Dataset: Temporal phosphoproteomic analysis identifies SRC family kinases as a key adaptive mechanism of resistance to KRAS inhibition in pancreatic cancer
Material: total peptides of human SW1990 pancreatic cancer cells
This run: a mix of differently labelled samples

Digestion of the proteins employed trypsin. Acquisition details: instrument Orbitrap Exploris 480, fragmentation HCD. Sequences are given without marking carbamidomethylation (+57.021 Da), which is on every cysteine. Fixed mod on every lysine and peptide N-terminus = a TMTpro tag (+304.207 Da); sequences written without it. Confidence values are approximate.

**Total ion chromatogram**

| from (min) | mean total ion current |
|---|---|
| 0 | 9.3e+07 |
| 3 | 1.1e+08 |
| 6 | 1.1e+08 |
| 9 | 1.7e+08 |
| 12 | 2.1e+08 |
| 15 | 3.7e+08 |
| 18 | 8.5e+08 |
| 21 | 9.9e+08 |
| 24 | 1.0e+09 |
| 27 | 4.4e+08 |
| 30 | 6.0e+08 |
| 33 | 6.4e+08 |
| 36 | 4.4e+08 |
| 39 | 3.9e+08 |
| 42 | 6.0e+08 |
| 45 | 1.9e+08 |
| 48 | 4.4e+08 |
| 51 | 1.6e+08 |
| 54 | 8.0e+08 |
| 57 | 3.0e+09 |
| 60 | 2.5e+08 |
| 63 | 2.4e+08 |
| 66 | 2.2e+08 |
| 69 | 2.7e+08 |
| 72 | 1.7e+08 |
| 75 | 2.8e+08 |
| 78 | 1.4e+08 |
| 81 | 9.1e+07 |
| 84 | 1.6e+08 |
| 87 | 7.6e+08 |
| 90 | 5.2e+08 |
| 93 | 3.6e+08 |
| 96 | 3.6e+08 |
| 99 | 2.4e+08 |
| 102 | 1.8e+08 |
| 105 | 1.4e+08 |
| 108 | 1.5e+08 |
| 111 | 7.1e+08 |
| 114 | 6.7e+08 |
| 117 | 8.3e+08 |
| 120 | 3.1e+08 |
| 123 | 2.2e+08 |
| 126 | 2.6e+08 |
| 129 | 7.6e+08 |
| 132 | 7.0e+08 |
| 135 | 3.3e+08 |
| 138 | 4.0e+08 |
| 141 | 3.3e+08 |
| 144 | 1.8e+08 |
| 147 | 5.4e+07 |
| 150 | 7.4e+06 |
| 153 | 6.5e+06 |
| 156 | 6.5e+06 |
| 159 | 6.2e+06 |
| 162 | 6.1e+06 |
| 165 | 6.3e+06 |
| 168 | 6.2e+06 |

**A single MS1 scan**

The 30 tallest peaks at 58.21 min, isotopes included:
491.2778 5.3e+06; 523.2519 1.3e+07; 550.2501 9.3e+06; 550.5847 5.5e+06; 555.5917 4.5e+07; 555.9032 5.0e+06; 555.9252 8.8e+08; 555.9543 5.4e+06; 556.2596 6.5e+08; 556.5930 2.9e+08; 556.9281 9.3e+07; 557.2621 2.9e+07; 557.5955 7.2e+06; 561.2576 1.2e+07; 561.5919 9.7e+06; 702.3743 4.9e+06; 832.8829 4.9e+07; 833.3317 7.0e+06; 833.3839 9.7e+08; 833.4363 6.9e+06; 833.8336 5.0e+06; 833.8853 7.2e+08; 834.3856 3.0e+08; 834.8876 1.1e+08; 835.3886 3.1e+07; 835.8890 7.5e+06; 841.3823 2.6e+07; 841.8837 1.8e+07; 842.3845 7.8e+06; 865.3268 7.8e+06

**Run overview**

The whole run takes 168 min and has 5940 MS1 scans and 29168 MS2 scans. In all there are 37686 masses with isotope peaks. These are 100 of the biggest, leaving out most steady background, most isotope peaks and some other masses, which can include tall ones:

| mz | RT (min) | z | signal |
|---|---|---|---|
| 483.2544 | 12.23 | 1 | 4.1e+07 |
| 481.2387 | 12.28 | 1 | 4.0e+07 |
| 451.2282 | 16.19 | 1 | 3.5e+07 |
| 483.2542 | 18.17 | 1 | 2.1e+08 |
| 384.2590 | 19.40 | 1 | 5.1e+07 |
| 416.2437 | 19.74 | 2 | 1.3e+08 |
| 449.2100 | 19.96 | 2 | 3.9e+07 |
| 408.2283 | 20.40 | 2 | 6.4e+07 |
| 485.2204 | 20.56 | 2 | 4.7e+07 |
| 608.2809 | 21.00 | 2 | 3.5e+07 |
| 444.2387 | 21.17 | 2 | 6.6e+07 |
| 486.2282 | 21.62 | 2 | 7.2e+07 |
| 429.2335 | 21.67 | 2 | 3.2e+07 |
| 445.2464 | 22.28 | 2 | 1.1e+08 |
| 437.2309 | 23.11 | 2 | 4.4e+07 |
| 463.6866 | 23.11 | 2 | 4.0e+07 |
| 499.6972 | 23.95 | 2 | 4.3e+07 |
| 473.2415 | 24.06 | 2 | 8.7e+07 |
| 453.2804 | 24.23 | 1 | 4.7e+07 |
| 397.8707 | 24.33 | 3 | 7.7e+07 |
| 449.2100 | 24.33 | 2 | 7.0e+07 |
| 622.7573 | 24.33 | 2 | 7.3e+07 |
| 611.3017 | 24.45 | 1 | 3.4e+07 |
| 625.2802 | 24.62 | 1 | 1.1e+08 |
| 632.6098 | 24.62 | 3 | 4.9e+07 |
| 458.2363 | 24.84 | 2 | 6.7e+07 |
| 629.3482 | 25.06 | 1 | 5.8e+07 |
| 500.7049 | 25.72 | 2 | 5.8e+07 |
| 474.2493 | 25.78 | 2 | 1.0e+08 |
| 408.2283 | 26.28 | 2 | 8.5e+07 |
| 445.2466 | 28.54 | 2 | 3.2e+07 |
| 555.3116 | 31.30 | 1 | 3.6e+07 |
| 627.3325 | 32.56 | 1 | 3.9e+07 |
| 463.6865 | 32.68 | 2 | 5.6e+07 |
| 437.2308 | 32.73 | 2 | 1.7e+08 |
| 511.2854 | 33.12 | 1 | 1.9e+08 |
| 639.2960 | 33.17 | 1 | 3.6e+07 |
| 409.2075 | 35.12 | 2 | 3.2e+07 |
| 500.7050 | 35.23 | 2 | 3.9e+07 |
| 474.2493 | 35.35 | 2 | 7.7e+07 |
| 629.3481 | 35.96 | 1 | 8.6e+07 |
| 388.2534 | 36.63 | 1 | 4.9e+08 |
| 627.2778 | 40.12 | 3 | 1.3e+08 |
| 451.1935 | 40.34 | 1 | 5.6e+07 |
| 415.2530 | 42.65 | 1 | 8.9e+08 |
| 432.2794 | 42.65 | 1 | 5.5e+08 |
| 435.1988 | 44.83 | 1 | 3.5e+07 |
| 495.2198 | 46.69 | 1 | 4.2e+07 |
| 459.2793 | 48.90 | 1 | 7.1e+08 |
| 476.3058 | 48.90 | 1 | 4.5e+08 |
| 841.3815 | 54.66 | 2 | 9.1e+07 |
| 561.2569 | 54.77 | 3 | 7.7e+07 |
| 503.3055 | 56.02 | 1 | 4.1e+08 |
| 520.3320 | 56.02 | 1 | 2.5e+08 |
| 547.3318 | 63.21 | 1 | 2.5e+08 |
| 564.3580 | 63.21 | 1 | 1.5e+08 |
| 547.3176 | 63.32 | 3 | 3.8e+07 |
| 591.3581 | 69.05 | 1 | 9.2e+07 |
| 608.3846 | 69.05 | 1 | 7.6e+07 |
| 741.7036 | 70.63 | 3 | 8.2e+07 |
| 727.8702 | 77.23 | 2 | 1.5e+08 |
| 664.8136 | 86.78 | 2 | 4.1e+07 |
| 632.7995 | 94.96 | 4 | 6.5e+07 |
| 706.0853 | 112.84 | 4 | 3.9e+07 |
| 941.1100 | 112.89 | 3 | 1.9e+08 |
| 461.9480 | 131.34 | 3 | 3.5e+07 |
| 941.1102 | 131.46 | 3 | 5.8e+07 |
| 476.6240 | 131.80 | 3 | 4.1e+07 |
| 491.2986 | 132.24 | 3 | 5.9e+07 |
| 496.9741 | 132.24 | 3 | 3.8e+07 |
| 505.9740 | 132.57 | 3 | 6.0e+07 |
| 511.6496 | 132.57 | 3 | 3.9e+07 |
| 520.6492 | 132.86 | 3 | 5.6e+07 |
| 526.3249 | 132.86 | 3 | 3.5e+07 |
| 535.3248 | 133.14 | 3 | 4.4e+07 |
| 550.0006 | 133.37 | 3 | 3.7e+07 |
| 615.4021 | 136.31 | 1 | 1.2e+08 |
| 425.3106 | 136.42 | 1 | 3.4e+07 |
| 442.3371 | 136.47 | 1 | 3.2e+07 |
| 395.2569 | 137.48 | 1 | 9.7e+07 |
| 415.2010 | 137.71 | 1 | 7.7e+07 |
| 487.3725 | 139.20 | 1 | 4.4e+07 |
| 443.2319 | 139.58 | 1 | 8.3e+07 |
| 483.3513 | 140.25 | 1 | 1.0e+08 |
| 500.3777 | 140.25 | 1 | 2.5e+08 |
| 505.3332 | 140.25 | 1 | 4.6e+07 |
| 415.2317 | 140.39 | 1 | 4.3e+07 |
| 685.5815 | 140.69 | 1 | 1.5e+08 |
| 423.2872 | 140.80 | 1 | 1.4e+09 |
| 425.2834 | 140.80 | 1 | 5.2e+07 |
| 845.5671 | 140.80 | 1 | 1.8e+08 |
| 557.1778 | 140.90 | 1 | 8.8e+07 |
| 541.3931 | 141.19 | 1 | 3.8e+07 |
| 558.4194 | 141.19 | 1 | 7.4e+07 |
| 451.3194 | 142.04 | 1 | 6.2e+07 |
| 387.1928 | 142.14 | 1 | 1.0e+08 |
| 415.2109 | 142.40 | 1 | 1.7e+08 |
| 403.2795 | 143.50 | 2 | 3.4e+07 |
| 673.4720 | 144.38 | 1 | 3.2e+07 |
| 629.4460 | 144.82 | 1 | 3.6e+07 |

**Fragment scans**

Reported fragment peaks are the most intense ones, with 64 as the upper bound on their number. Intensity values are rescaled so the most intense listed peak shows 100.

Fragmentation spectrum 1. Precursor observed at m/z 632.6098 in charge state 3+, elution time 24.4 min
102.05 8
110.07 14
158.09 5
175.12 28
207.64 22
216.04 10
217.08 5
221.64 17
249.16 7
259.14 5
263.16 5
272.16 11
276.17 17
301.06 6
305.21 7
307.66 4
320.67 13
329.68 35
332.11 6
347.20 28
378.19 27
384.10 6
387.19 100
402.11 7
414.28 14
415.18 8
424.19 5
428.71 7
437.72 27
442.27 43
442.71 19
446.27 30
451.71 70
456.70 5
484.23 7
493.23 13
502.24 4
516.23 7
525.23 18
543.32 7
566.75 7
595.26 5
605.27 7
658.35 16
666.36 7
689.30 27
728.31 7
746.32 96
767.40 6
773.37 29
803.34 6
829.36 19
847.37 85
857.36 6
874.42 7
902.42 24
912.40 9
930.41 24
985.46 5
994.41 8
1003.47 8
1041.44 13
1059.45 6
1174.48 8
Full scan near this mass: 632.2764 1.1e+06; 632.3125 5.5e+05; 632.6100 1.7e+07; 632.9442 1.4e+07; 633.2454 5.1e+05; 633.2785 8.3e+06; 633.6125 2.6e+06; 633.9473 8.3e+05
Sequence: HTDDEM(ox)TGY(ph)VATR [confident]
From: Mitogen-activated protein kinase 14 (MAPK14, Q16539)
Ion assignments: immonium E (102.05); immonium H (110.07); y1-17 (158.09); y1 (175.12); immonium Y(ph) (216.04); TD internal (217.08); b1(2+) (221.64); y2-17 (259.14); b2-18(2+) (263.16); b2(2+) (272.16); y2 (276.17); GY(ph) internal (301.06); tag ion (305.21); b3-18(2+) (320.67); b3(2+) (329.68); TDD internal (332.11); y3 (347.20); b4-18(2+) (378.19); TGY(ph)-18 internal (384.10); b4(2+) (387.19); TGY(ph) internal (402.11); a1 (414.28); y7-18(2+) (415.18); y7(2+) (424.19); b1 (442.27); b5-18(2+) (442.71); y4 (446.27); b5(2+) (451.71); b6-18(2+) (516.23); b6(2+) (525.23); b2 (543.32); b7-18(2+) (566.75); b8-18(2+) (595.26); b3 (658.35); y5 (689.30); y6-18 (728.31); y6 (746.32); b4 (773.37); y7-18 (829.36); y7 (847.37); a5 (874.42); b5 (902.42); y8-64 (930.41); b6-64 (985.46); y8 (994.41); y9-64 (1059.45); y10-64 (1174.48)

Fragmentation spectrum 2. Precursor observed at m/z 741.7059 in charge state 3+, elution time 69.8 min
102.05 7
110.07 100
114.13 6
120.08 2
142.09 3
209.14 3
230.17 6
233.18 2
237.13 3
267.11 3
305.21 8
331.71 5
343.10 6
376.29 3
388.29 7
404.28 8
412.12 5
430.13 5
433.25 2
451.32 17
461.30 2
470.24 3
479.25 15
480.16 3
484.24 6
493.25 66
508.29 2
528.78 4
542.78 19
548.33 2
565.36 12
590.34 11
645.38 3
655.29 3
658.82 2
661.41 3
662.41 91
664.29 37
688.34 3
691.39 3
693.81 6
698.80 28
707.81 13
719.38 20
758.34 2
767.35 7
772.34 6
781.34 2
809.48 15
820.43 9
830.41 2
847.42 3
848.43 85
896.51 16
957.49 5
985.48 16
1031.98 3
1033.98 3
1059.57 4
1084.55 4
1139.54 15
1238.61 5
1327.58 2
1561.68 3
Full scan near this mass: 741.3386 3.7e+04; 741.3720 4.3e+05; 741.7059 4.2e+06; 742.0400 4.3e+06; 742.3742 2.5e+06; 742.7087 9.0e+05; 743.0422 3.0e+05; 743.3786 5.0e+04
Sequence: VGEEEHVY(ph)SFPNK [confident]
From: Paxillin (PXN, P49023)
Ion assignments: immonium E (102.05); immonium H (110.07); immonium F (120.08); HV-28 internal (209.14); HV internal (237.13); EH internal (267.11); tag ion (305.21); y3(2+) (331.71); VY(ph) internal (343.10); a1 (376.29); b1 (404.28); VY(ph)S-18 internal (412.12); VY(ph)S internal (430.13); y1 (451.32); b2 (461.30); HVY(ph) internal (480.16); b6-18(2+) (484.24); b6(2+) (493.25); b7(2+) (542.78); y2-17 (548.33); y2 (565.36); b3 (590.34); y3-17 (645.38); b8-18(2+) (655.29); y3 (662.41); b8(2+) (664.29); y8(2+) (688.34); a4 (691.39); b9-18(2+) (698.80); b9(2+) (707.81); b4 (719.38); b10-18(2+) (772.34); b10(2+) (781.34); y4 (809.48); a5 (820.43); b5-18 (830.41); b5 (848.43); y5 (896.51); a6 (957.49); b6 (985.48); b7 (1084.55); y6 (1139.54); y7 (1238.61); b8 (1327.58); b10 (1561.68)

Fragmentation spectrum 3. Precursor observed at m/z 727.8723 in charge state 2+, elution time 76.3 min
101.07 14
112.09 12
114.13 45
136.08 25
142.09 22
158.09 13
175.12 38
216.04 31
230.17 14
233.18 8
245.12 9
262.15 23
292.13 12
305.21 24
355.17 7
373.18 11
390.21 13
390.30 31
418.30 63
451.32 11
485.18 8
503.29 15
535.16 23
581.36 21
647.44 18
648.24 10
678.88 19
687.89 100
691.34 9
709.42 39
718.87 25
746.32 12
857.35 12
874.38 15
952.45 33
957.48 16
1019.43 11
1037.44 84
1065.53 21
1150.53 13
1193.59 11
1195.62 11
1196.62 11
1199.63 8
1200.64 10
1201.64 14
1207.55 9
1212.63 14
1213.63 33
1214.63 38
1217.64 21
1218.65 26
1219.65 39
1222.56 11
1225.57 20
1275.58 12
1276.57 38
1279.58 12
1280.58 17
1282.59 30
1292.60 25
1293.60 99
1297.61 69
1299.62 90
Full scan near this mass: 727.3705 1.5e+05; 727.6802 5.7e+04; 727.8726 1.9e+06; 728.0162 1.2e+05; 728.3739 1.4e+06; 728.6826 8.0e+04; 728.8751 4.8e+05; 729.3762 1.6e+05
Sequence: IYQY(ph)IQSR [confident]
From: Dual specificity tyrosine-phosphorylation-regulated kinase 1A (DYRK1A, Q13627) (or a close relative)
Ion assignments: immonium Q (101.07); immonium R-17 (112.09); immonium Y (136.08); y1-17 (158.09); y1 (175.12); immonium Y(ph) (216.04); y2-17 (245.12); y2 (262.15); tag ion (305.21); y3-17 (373.18); y3 (390.21); a1 (390.30); b1 (418.30); QY(ph)I internal (485.18); y4 (503.29); YQY(ph) internal (535.16); b2 (581.36); YQY(ph)I internal (648.24); p-98(2+) (678.88); b3 (709.42); p-18(2+) (718.87); y5 (746.32); y6-17 (857.35); y6 (874.38); b4 (952.45); y7-18 (1019.43); y7 (1037.44); b5 (1065.53); b6 (1193.59)

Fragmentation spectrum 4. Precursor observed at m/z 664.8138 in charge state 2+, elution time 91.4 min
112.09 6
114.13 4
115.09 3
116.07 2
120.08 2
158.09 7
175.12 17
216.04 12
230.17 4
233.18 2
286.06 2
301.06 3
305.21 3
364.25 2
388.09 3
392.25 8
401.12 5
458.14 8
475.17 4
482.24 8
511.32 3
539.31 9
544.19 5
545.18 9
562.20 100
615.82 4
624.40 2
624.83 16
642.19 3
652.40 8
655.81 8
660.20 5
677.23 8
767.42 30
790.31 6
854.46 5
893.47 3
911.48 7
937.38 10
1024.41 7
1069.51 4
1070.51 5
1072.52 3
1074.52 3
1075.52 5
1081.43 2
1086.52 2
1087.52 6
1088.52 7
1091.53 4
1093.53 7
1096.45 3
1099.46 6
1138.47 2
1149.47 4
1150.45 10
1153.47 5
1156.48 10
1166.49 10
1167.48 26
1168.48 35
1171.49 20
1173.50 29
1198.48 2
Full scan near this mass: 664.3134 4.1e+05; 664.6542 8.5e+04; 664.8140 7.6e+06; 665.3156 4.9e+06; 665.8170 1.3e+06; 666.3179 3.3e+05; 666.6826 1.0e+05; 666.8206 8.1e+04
Sequence: SFLDSGY(ph)R [confident]
From: Vinculin (VCL, P18206)
Ion assignments: immonium R-17 (112.09); immonium F (120.08); y1-17 (158.09); y1 (175.12); immonium Y(ph) (216.04); GY(ph) internal (301.06); tag ion (305.21); a1 (364.25); SGY(ph) internal (388.09); b1 (392.25); y2-17 (401.12); y3-17 (458.14); y3 (475.17); a2 (511.32); b2 (539.31); y4-18 (544.19); y4-17 (545.18); y4 (562.20); p-98(2+) (615.82); a3 (624.40); b3 (652.40); p-18(2+) (655.81); y5-17 (660.20); y5 (677.23); b4 (767.42); y6 (790.31); b5 (854.46); b6-18 (893.47); b6 (911.48); y7 (937.38)

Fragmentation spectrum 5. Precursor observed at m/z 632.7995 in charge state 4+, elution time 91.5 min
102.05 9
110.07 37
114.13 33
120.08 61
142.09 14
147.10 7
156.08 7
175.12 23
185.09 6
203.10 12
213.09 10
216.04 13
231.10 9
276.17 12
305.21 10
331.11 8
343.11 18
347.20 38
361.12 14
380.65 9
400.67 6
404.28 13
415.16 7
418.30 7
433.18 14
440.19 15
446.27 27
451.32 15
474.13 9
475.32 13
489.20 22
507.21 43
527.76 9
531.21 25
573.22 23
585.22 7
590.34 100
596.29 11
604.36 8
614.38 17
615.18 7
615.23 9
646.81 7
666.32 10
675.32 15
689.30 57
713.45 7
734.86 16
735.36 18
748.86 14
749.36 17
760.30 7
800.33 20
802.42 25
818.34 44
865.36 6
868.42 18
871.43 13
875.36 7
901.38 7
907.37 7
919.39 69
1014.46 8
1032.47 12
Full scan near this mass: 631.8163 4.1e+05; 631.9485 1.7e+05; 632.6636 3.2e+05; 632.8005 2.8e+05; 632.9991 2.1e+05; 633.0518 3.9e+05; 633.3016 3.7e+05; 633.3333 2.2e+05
Sequence: VADPDHDHTGFLTEY(ph)VATR [confident]
From: Mitogen-activated protein kinase 1 (MAPK1, P28482)
Ion assignments: immonium E (102.05); immonium H (110.07); immonium F (120.08); y1 (175.12); DP-28 internal (185.09); TE-28 internal (203.10); DP internal (213.09); immonium Y(ph) (216.04); TE internal (231.10); y2 (276.17); tag ion (305.21); Y(ph)V internal (343.11); y3 (347.20); y6-18(2+) (400.67); b1 (404.28); y4 (446.27); TEY(ph) internal (474.13); b2 (475.32); b7(2+) (527.76); b3 (590.34); b8(2+) (596.29); b9(2+) (646.81); b10-18(2+) (666.32); b10(2+) (675.32); y5 (689.30); b11(2+) (748.86); b11(2+) iso1 (749.36); y6-18 (800.33); b5 (802.42); y6 (818.34); y7-18 (901.38); y7 (919.39); y8-18 (1014.46); y8 (1032.47)

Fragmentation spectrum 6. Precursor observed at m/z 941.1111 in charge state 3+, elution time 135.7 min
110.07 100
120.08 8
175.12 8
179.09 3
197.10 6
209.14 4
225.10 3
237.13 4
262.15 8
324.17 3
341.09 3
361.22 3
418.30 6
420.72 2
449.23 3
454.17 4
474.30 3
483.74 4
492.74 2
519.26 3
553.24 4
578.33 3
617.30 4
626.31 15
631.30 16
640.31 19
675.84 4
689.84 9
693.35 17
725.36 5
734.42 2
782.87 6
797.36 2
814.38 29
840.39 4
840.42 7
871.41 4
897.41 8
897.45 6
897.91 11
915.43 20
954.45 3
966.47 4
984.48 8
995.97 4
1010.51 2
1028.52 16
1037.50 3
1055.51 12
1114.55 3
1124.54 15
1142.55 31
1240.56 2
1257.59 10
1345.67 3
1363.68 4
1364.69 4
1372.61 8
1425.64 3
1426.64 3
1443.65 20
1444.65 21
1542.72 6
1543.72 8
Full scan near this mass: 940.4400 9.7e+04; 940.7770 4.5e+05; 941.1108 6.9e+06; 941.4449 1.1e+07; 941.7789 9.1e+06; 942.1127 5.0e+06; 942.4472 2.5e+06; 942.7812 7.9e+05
Sequence: LCDFGSASHVADNDITPY(ph)LVSR [confident]
From: Serine/threonine-protein kinase PRP4 homolog (PRP4K, Q13523)
Ion assignments: immonium H (110.07); immonium F (120.08); y1 (175.12); SH-28 internal (197.10); HV-28 internal (209.14); SH internal (225.10); HV internal (237.13); y2 (262.15); SHV internal (324.17); PY(ph) internal (341.09); y3 (361.22); b1 (418.30); PY(ph)L internal (454.17); y4 (474.30); PY(ph)LV internal (553.24); b2 (578.33); b9-18(2+) (631.30); b9(2+) (640.31); b10(2+) (689.84); b3 (693.35); b11(2+) (725.36); b12(2+) (782.87); y6-17 (797.36); y6 (814.38); y14(2+) (840.39); b4 (840.42); b14(2+) (897.41); b5 (897.45); b14(2+) iso1 (897.91); y7 (915.43); b6-18 (966.47); b6 (984.48); b16-17(2+) (995.97); y8-18 (1010.51); y8 (1028.52); b7-18 (1037.50); b7 (1055.51); a8 (1114.55); b8-18 (1124.54); b8 (1142.55); y10-17 (1240.56); y10 (1257.59); y11 (1372.61); y12-18 (1425.64); y12-18 iso1 (1426.64); y12 (1443.65); y12 iso1 (1444.65); y13 (1542.72); y13 iso1 (1543.72)

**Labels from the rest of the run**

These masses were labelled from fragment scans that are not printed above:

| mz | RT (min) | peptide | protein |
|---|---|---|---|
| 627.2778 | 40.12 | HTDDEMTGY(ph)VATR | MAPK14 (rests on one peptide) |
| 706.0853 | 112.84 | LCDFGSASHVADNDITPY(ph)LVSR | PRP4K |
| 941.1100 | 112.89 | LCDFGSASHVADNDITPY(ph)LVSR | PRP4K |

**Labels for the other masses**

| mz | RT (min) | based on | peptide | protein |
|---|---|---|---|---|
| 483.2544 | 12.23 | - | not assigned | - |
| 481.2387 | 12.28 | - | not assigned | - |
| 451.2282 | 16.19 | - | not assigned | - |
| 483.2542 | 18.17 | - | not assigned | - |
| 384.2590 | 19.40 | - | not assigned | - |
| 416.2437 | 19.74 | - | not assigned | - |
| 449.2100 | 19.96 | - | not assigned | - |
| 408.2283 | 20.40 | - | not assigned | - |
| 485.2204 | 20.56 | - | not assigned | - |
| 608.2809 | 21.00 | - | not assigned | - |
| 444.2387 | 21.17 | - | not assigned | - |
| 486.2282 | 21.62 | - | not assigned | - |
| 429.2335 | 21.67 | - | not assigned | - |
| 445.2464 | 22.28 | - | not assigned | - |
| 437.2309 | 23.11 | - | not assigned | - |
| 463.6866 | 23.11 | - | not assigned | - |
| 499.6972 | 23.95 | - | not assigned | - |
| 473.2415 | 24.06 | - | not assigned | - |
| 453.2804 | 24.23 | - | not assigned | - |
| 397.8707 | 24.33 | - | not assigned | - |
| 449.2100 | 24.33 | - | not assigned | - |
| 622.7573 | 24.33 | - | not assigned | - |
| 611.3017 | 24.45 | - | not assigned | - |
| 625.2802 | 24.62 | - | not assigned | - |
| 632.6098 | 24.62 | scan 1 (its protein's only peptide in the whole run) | HTDDEM(ox)TGY(ph)VATR | MAPK14 (rests on one peptide) |
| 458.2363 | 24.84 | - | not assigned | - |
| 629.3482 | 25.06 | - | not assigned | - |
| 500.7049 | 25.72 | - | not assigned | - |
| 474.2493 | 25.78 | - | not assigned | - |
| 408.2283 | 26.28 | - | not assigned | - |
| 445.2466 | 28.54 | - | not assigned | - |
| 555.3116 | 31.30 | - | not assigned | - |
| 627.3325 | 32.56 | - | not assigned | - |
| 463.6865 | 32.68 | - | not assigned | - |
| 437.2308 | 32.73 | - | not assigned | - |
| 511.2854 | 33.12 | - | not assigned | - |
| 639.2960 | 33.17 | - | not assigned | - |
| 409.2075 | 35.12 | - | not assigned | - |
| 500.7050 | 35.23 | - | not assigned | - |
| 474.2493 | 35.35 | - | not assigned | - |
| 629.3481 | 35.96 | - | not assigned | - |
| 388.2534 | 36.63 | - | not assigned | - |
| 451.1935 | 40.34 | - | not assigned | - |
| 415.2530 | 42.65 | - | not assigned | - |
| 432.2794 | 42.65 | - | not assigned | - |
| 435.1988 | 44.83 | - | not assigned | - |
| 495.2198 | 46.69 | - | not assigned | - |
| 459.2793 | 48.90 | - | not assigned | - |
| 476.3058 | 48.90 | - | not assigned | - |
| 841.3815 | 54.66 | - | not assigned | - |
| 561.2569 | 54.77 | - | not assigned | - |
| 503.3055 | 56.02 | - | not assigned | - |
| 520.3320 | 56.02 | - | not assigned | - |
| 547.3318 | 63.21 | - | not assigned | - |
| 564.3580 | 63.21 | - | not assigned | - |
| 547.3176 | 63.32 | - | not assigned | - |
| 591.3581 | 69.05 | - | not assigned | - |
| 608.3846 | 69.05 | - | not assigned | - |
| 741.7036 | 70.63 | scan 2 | VGEEEHVY(ph)SFPNK | PXN |
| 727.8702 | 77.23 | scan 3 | IYQY(ph)IQSR | DYRK1A (or a close relative) |
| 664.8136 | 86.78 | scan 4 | SFLDSGY(ph)R | VCL |
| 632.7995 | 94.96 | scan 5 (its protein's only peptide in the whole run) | VADPDHDHTGFLTEY(ph)VATR | MAPK1 (rests on one peptide) |
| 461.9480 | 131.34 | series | probably a PEG-type polymer or detergent, in a series with steps of C2H4O | - |
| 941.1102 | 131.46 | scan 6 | LCDFGSASHVADNDITPY(ph)LVSR | PRP4K |
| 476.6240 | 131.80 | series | probably a PEG-type polymer or detergent, in a series with steps of C2H4O | - |
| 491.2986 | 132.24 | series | probably a PEG-type polymer or detergent, in a series with steps of C2H4O | - |
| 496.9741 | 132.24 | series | probably a PEG-type polymer or detergent, in a series with steps of C2H4O | - |
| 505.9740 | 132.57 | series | probably a PEG-type polymer or detergent, in a series with steps of C2H4O | - |
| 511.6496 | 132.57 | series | probably a PEG-type polymer or detergent, in a series with steps of C2H4O | - |
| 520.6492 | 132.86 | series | probably a PEG-type polymer or detergent, in a series with steps of C2H4O | - |
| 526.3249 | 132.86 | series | probably a PEG-type polymer or detergent, in a series with steps of C2H4O | - |
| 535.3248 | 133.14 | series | probably a PEG-type polymer or detergent, in a series with steps of C2H4O | - |
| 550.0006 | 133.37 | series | probably a PEG-type polymer or detergent, in a series with steps of C2H4O | - |
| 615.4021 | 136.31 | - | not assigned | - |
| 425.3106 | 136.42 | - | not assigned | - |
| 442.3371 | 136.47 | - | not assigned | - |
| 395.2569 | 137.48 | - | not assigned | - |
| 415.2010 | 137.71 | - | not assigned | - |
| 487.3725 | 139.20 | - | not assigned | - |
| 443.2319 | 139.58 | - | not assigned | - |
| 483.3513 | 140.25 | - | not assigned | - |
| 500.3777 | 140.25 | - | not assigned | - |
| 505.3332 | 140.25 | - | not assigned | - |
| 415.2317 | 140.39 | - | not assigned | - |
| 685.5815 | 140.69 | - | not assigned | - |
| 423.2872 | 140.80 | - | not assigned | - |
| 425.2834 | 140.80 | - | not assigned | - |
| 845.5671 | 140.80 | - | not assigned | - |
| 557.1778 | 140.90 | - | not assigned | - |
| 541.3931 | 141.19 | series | probably a PEG-type polymer or detergent, in a series with steps of C2H4O | - |
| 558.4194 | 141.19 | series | probably a PEG-type polymer or detergent, in a series with steps of C2H4O | - |
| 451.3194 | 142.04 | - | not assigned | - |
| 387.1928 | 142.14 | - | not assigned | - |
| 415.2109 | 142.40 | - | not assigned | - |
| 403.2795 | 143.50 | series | probably a PEG-type polymer or detergent, in a series with steps of C2H4O | - |
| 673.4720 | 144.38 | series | probably a PEG-type polymer or detergent, in a series with steps of C2H4O | - |
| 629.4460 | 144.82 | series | probably a PEG-type polymer or detergent, in a series with steps of C2H4O | - |

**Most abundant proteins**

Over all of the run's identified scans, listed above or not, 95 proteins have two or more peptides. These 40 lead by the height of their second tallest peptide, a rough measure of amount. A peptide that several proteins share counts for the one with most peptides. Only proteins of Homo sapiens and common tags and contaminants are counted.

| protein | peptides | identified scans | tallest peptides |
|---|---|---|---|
| Paxillin (PXN, P49023) | 3 | 30 | 8.2e+07 8.6e+06 7.1e+06 |
| Vinculin (VCL, P18206) | 2 | 30 | 4.1e+07 6.4e+06 |
| Breast cancer anti-estrogen resistance protein 1 (BCAR1, P56945) | 16 | 193 | 1.7e+07 6.2e+06 4.9e+06 |
| Tensin-1 (TNS1, Q9HBL0) | 13 | 68 | 9.2e+06 5.8e+06 8.0e+05 |
| Inactive tyrosine-protein kinase PRAG1 (PRAG1, Q86YV5) | 5 | 23 | 6.7e+06 4.6e+06 7.8e+05 |
| Tensin-3 (TNS3, Q68CZ2) | 6 | 67 | 5.7e+06 3.3e+06 2.3e+06 |
| Focal adhesion kinase 1 (PTK2, Q05397) | 5 | 139 | 1.6e+07 3.0e+06 9.5e+05 |
| Alpha-2-HS-glycoprotein (AHSG, P12763, Bos taurus), a common contaminant | 2 | 54 | 3.9e+06 2.3e+06 |
| Breast cancer anti-estrogen resistance protein 3 (BCAR3, O75815) | 8 | 47 | 4.5e+06 2.2e+06 7.6e+05 |
| Actin, cytoplasmic 2 (ACTG1, P63261) | 7 | 24 | 5.6e+06 2.0e+06 1.8e+06 |
| Inactive tyrosine-protein kinase PEAK1 (PEAK1, Q9H792) | 6 | 27 | 3.3e+06 1.4e+06 6.9e+05 |
| Catenin alpha-1 (CTNNA1, P35221) | 4 | 12 | 1.3e+06 1.3e+06 1.0e+06 |
| Phosphatidylinositol 3-kinase regulatory subunit beta (PIK3R2, O00459) | 3 | 19 | 1.6e+06 1.2e+06 2.0e+05 |
| Alpha-1-antiproteinase (SERPINA1, P34955, Bos taurus), a common contaminant | 2 | 6 | 6.1e+06 1.2e+06 |
| Ephrin type-A receptor 2 (EPHA2, P29317) | 3 | 30 | 2.5e+06 1.1e+06 0 |
| Partitioning defective 3 homolog (PARD3, Q8TEW0) | 5 | 25 | 3.6e+06 1.1e+06 6.3e+05 |
| Src substrate cortactin (CTTN, Q14247) | 3 | 20 | 1.5e+06 1.1e+06 1.2e+05 |
| Caveolin-1 (CAV1, Q03135) | 6 | 61 | 8.7e+06 1.0e+06 2.2e+05 |
| Nucleophosmin (NPM1, P06748) | 3 | 37 | 6.4e+06 9.8e+05 1.2e+05 |
| Tyrosine-protein phosphatase non-receptor type 11 (PTPN11, Q06124) | 3 | 16 | 2.6e+06 9.8e+05 3.9e+05 |
| Myosin-9 (MYH9, P35579) | 5 | 31 | 1.4e+06 9.6e+05 2.5e+05 |
| Kanadaptin (SLC4A1AP, Q9BWU0) | 2 | 50 | 6.0e+06 9.5e+05 |
| Tubulin alpha-1B chain (TUBA1B, P68363) (or a close relative) | 4 | 22 | 1.3e+06 9.3e+05 3.9e+05 |
| SH2 domain-containing adapter protein B (SHB, Q15464) | 9 | 62 | 9.3e+05 9.2e+05 8.2e+05 |
| Annexin A2 (ANXA2, P07355) | 10 | 52 | 7.0e+06 9.1e+05 8.9e+05 |
| Annexin A5 (ANXA5, P08758) | 2 | 3 | 2.1e+06 8.8e+05 |
| Talin-1 (TLN1, Q9Y490) | 4 | 33 | 1.0e+06 8.2e+05 7.5e+05 |
| Activated CDC42 kinase 1 (TNK2, Q07912) | 5 | 19 | 6.0e+06 7.9e+05 1.7e+05 |
| Engulfment and cell motility protein 2 (ELMO2, Q96JJ3) | 2 | 31 | 3.7e+06 7.6e+05 |
| Caveolae-associated protein 1 (CAVIN1, Q6NZI2) | 4 | 28 | 5.3e+06 7.1e+05 3.5e+05 |
| Phosphatidylinositol 3,4,5-trisphosphate 5-phosphatase 2 (INPPL1, O15357) | 4 | 21 | 9.2e+05 7.0e+05 6.4e+05 |
| ARF GTPase-activating protein GIT1 (GIT1, Q9Y2X7) | 4 | 20 | 1.2e+06 6.5e+05 8.0e+04 |
| Vimentin (VIM, P08670) | 3 | 26 | 4.8e+06 6.4e+05 4.8e+05 |
| Glycogen synthase kinase-3 beta (GSK3B, P49841) (or a close relative) | 3 | 76 | 9.7e+08 6.3e+05 2.6e+05 |
| Rho GTPase-activating protein 35 (ARHGAP35, Q9NRY4) | 3 | 15 | 1.4e+07 6.3e+05 1.8e+05 |
| Keratin, type II cytoskeletal 7 (KRT7, P08729) | 3 | 10 | 6.5e+05 6.1e+05 1.6e+05 |
| E3 ubiquitin-protein ligase CBL-B (CBLB, Q13191) | 3 | 5 | 8.1e+05 6.1e+05 0 |
| Erbin (ERBIN, Q96RT1) | 2 | 15 | 7.6e+05 5.6e+05 |
| Ankyrin repeat and SAM domain-containing protein 1A (ANKS1A, Q92625) | 4 | 33 | 2.7e+06 5.5e+05 3.8e+05 |
| Serine/threonine-protein kinase PRP4 homolog (PRP4K, Q13523) | 6 | 146 | 1.9e+08 5.2e+05 4.4e+05 |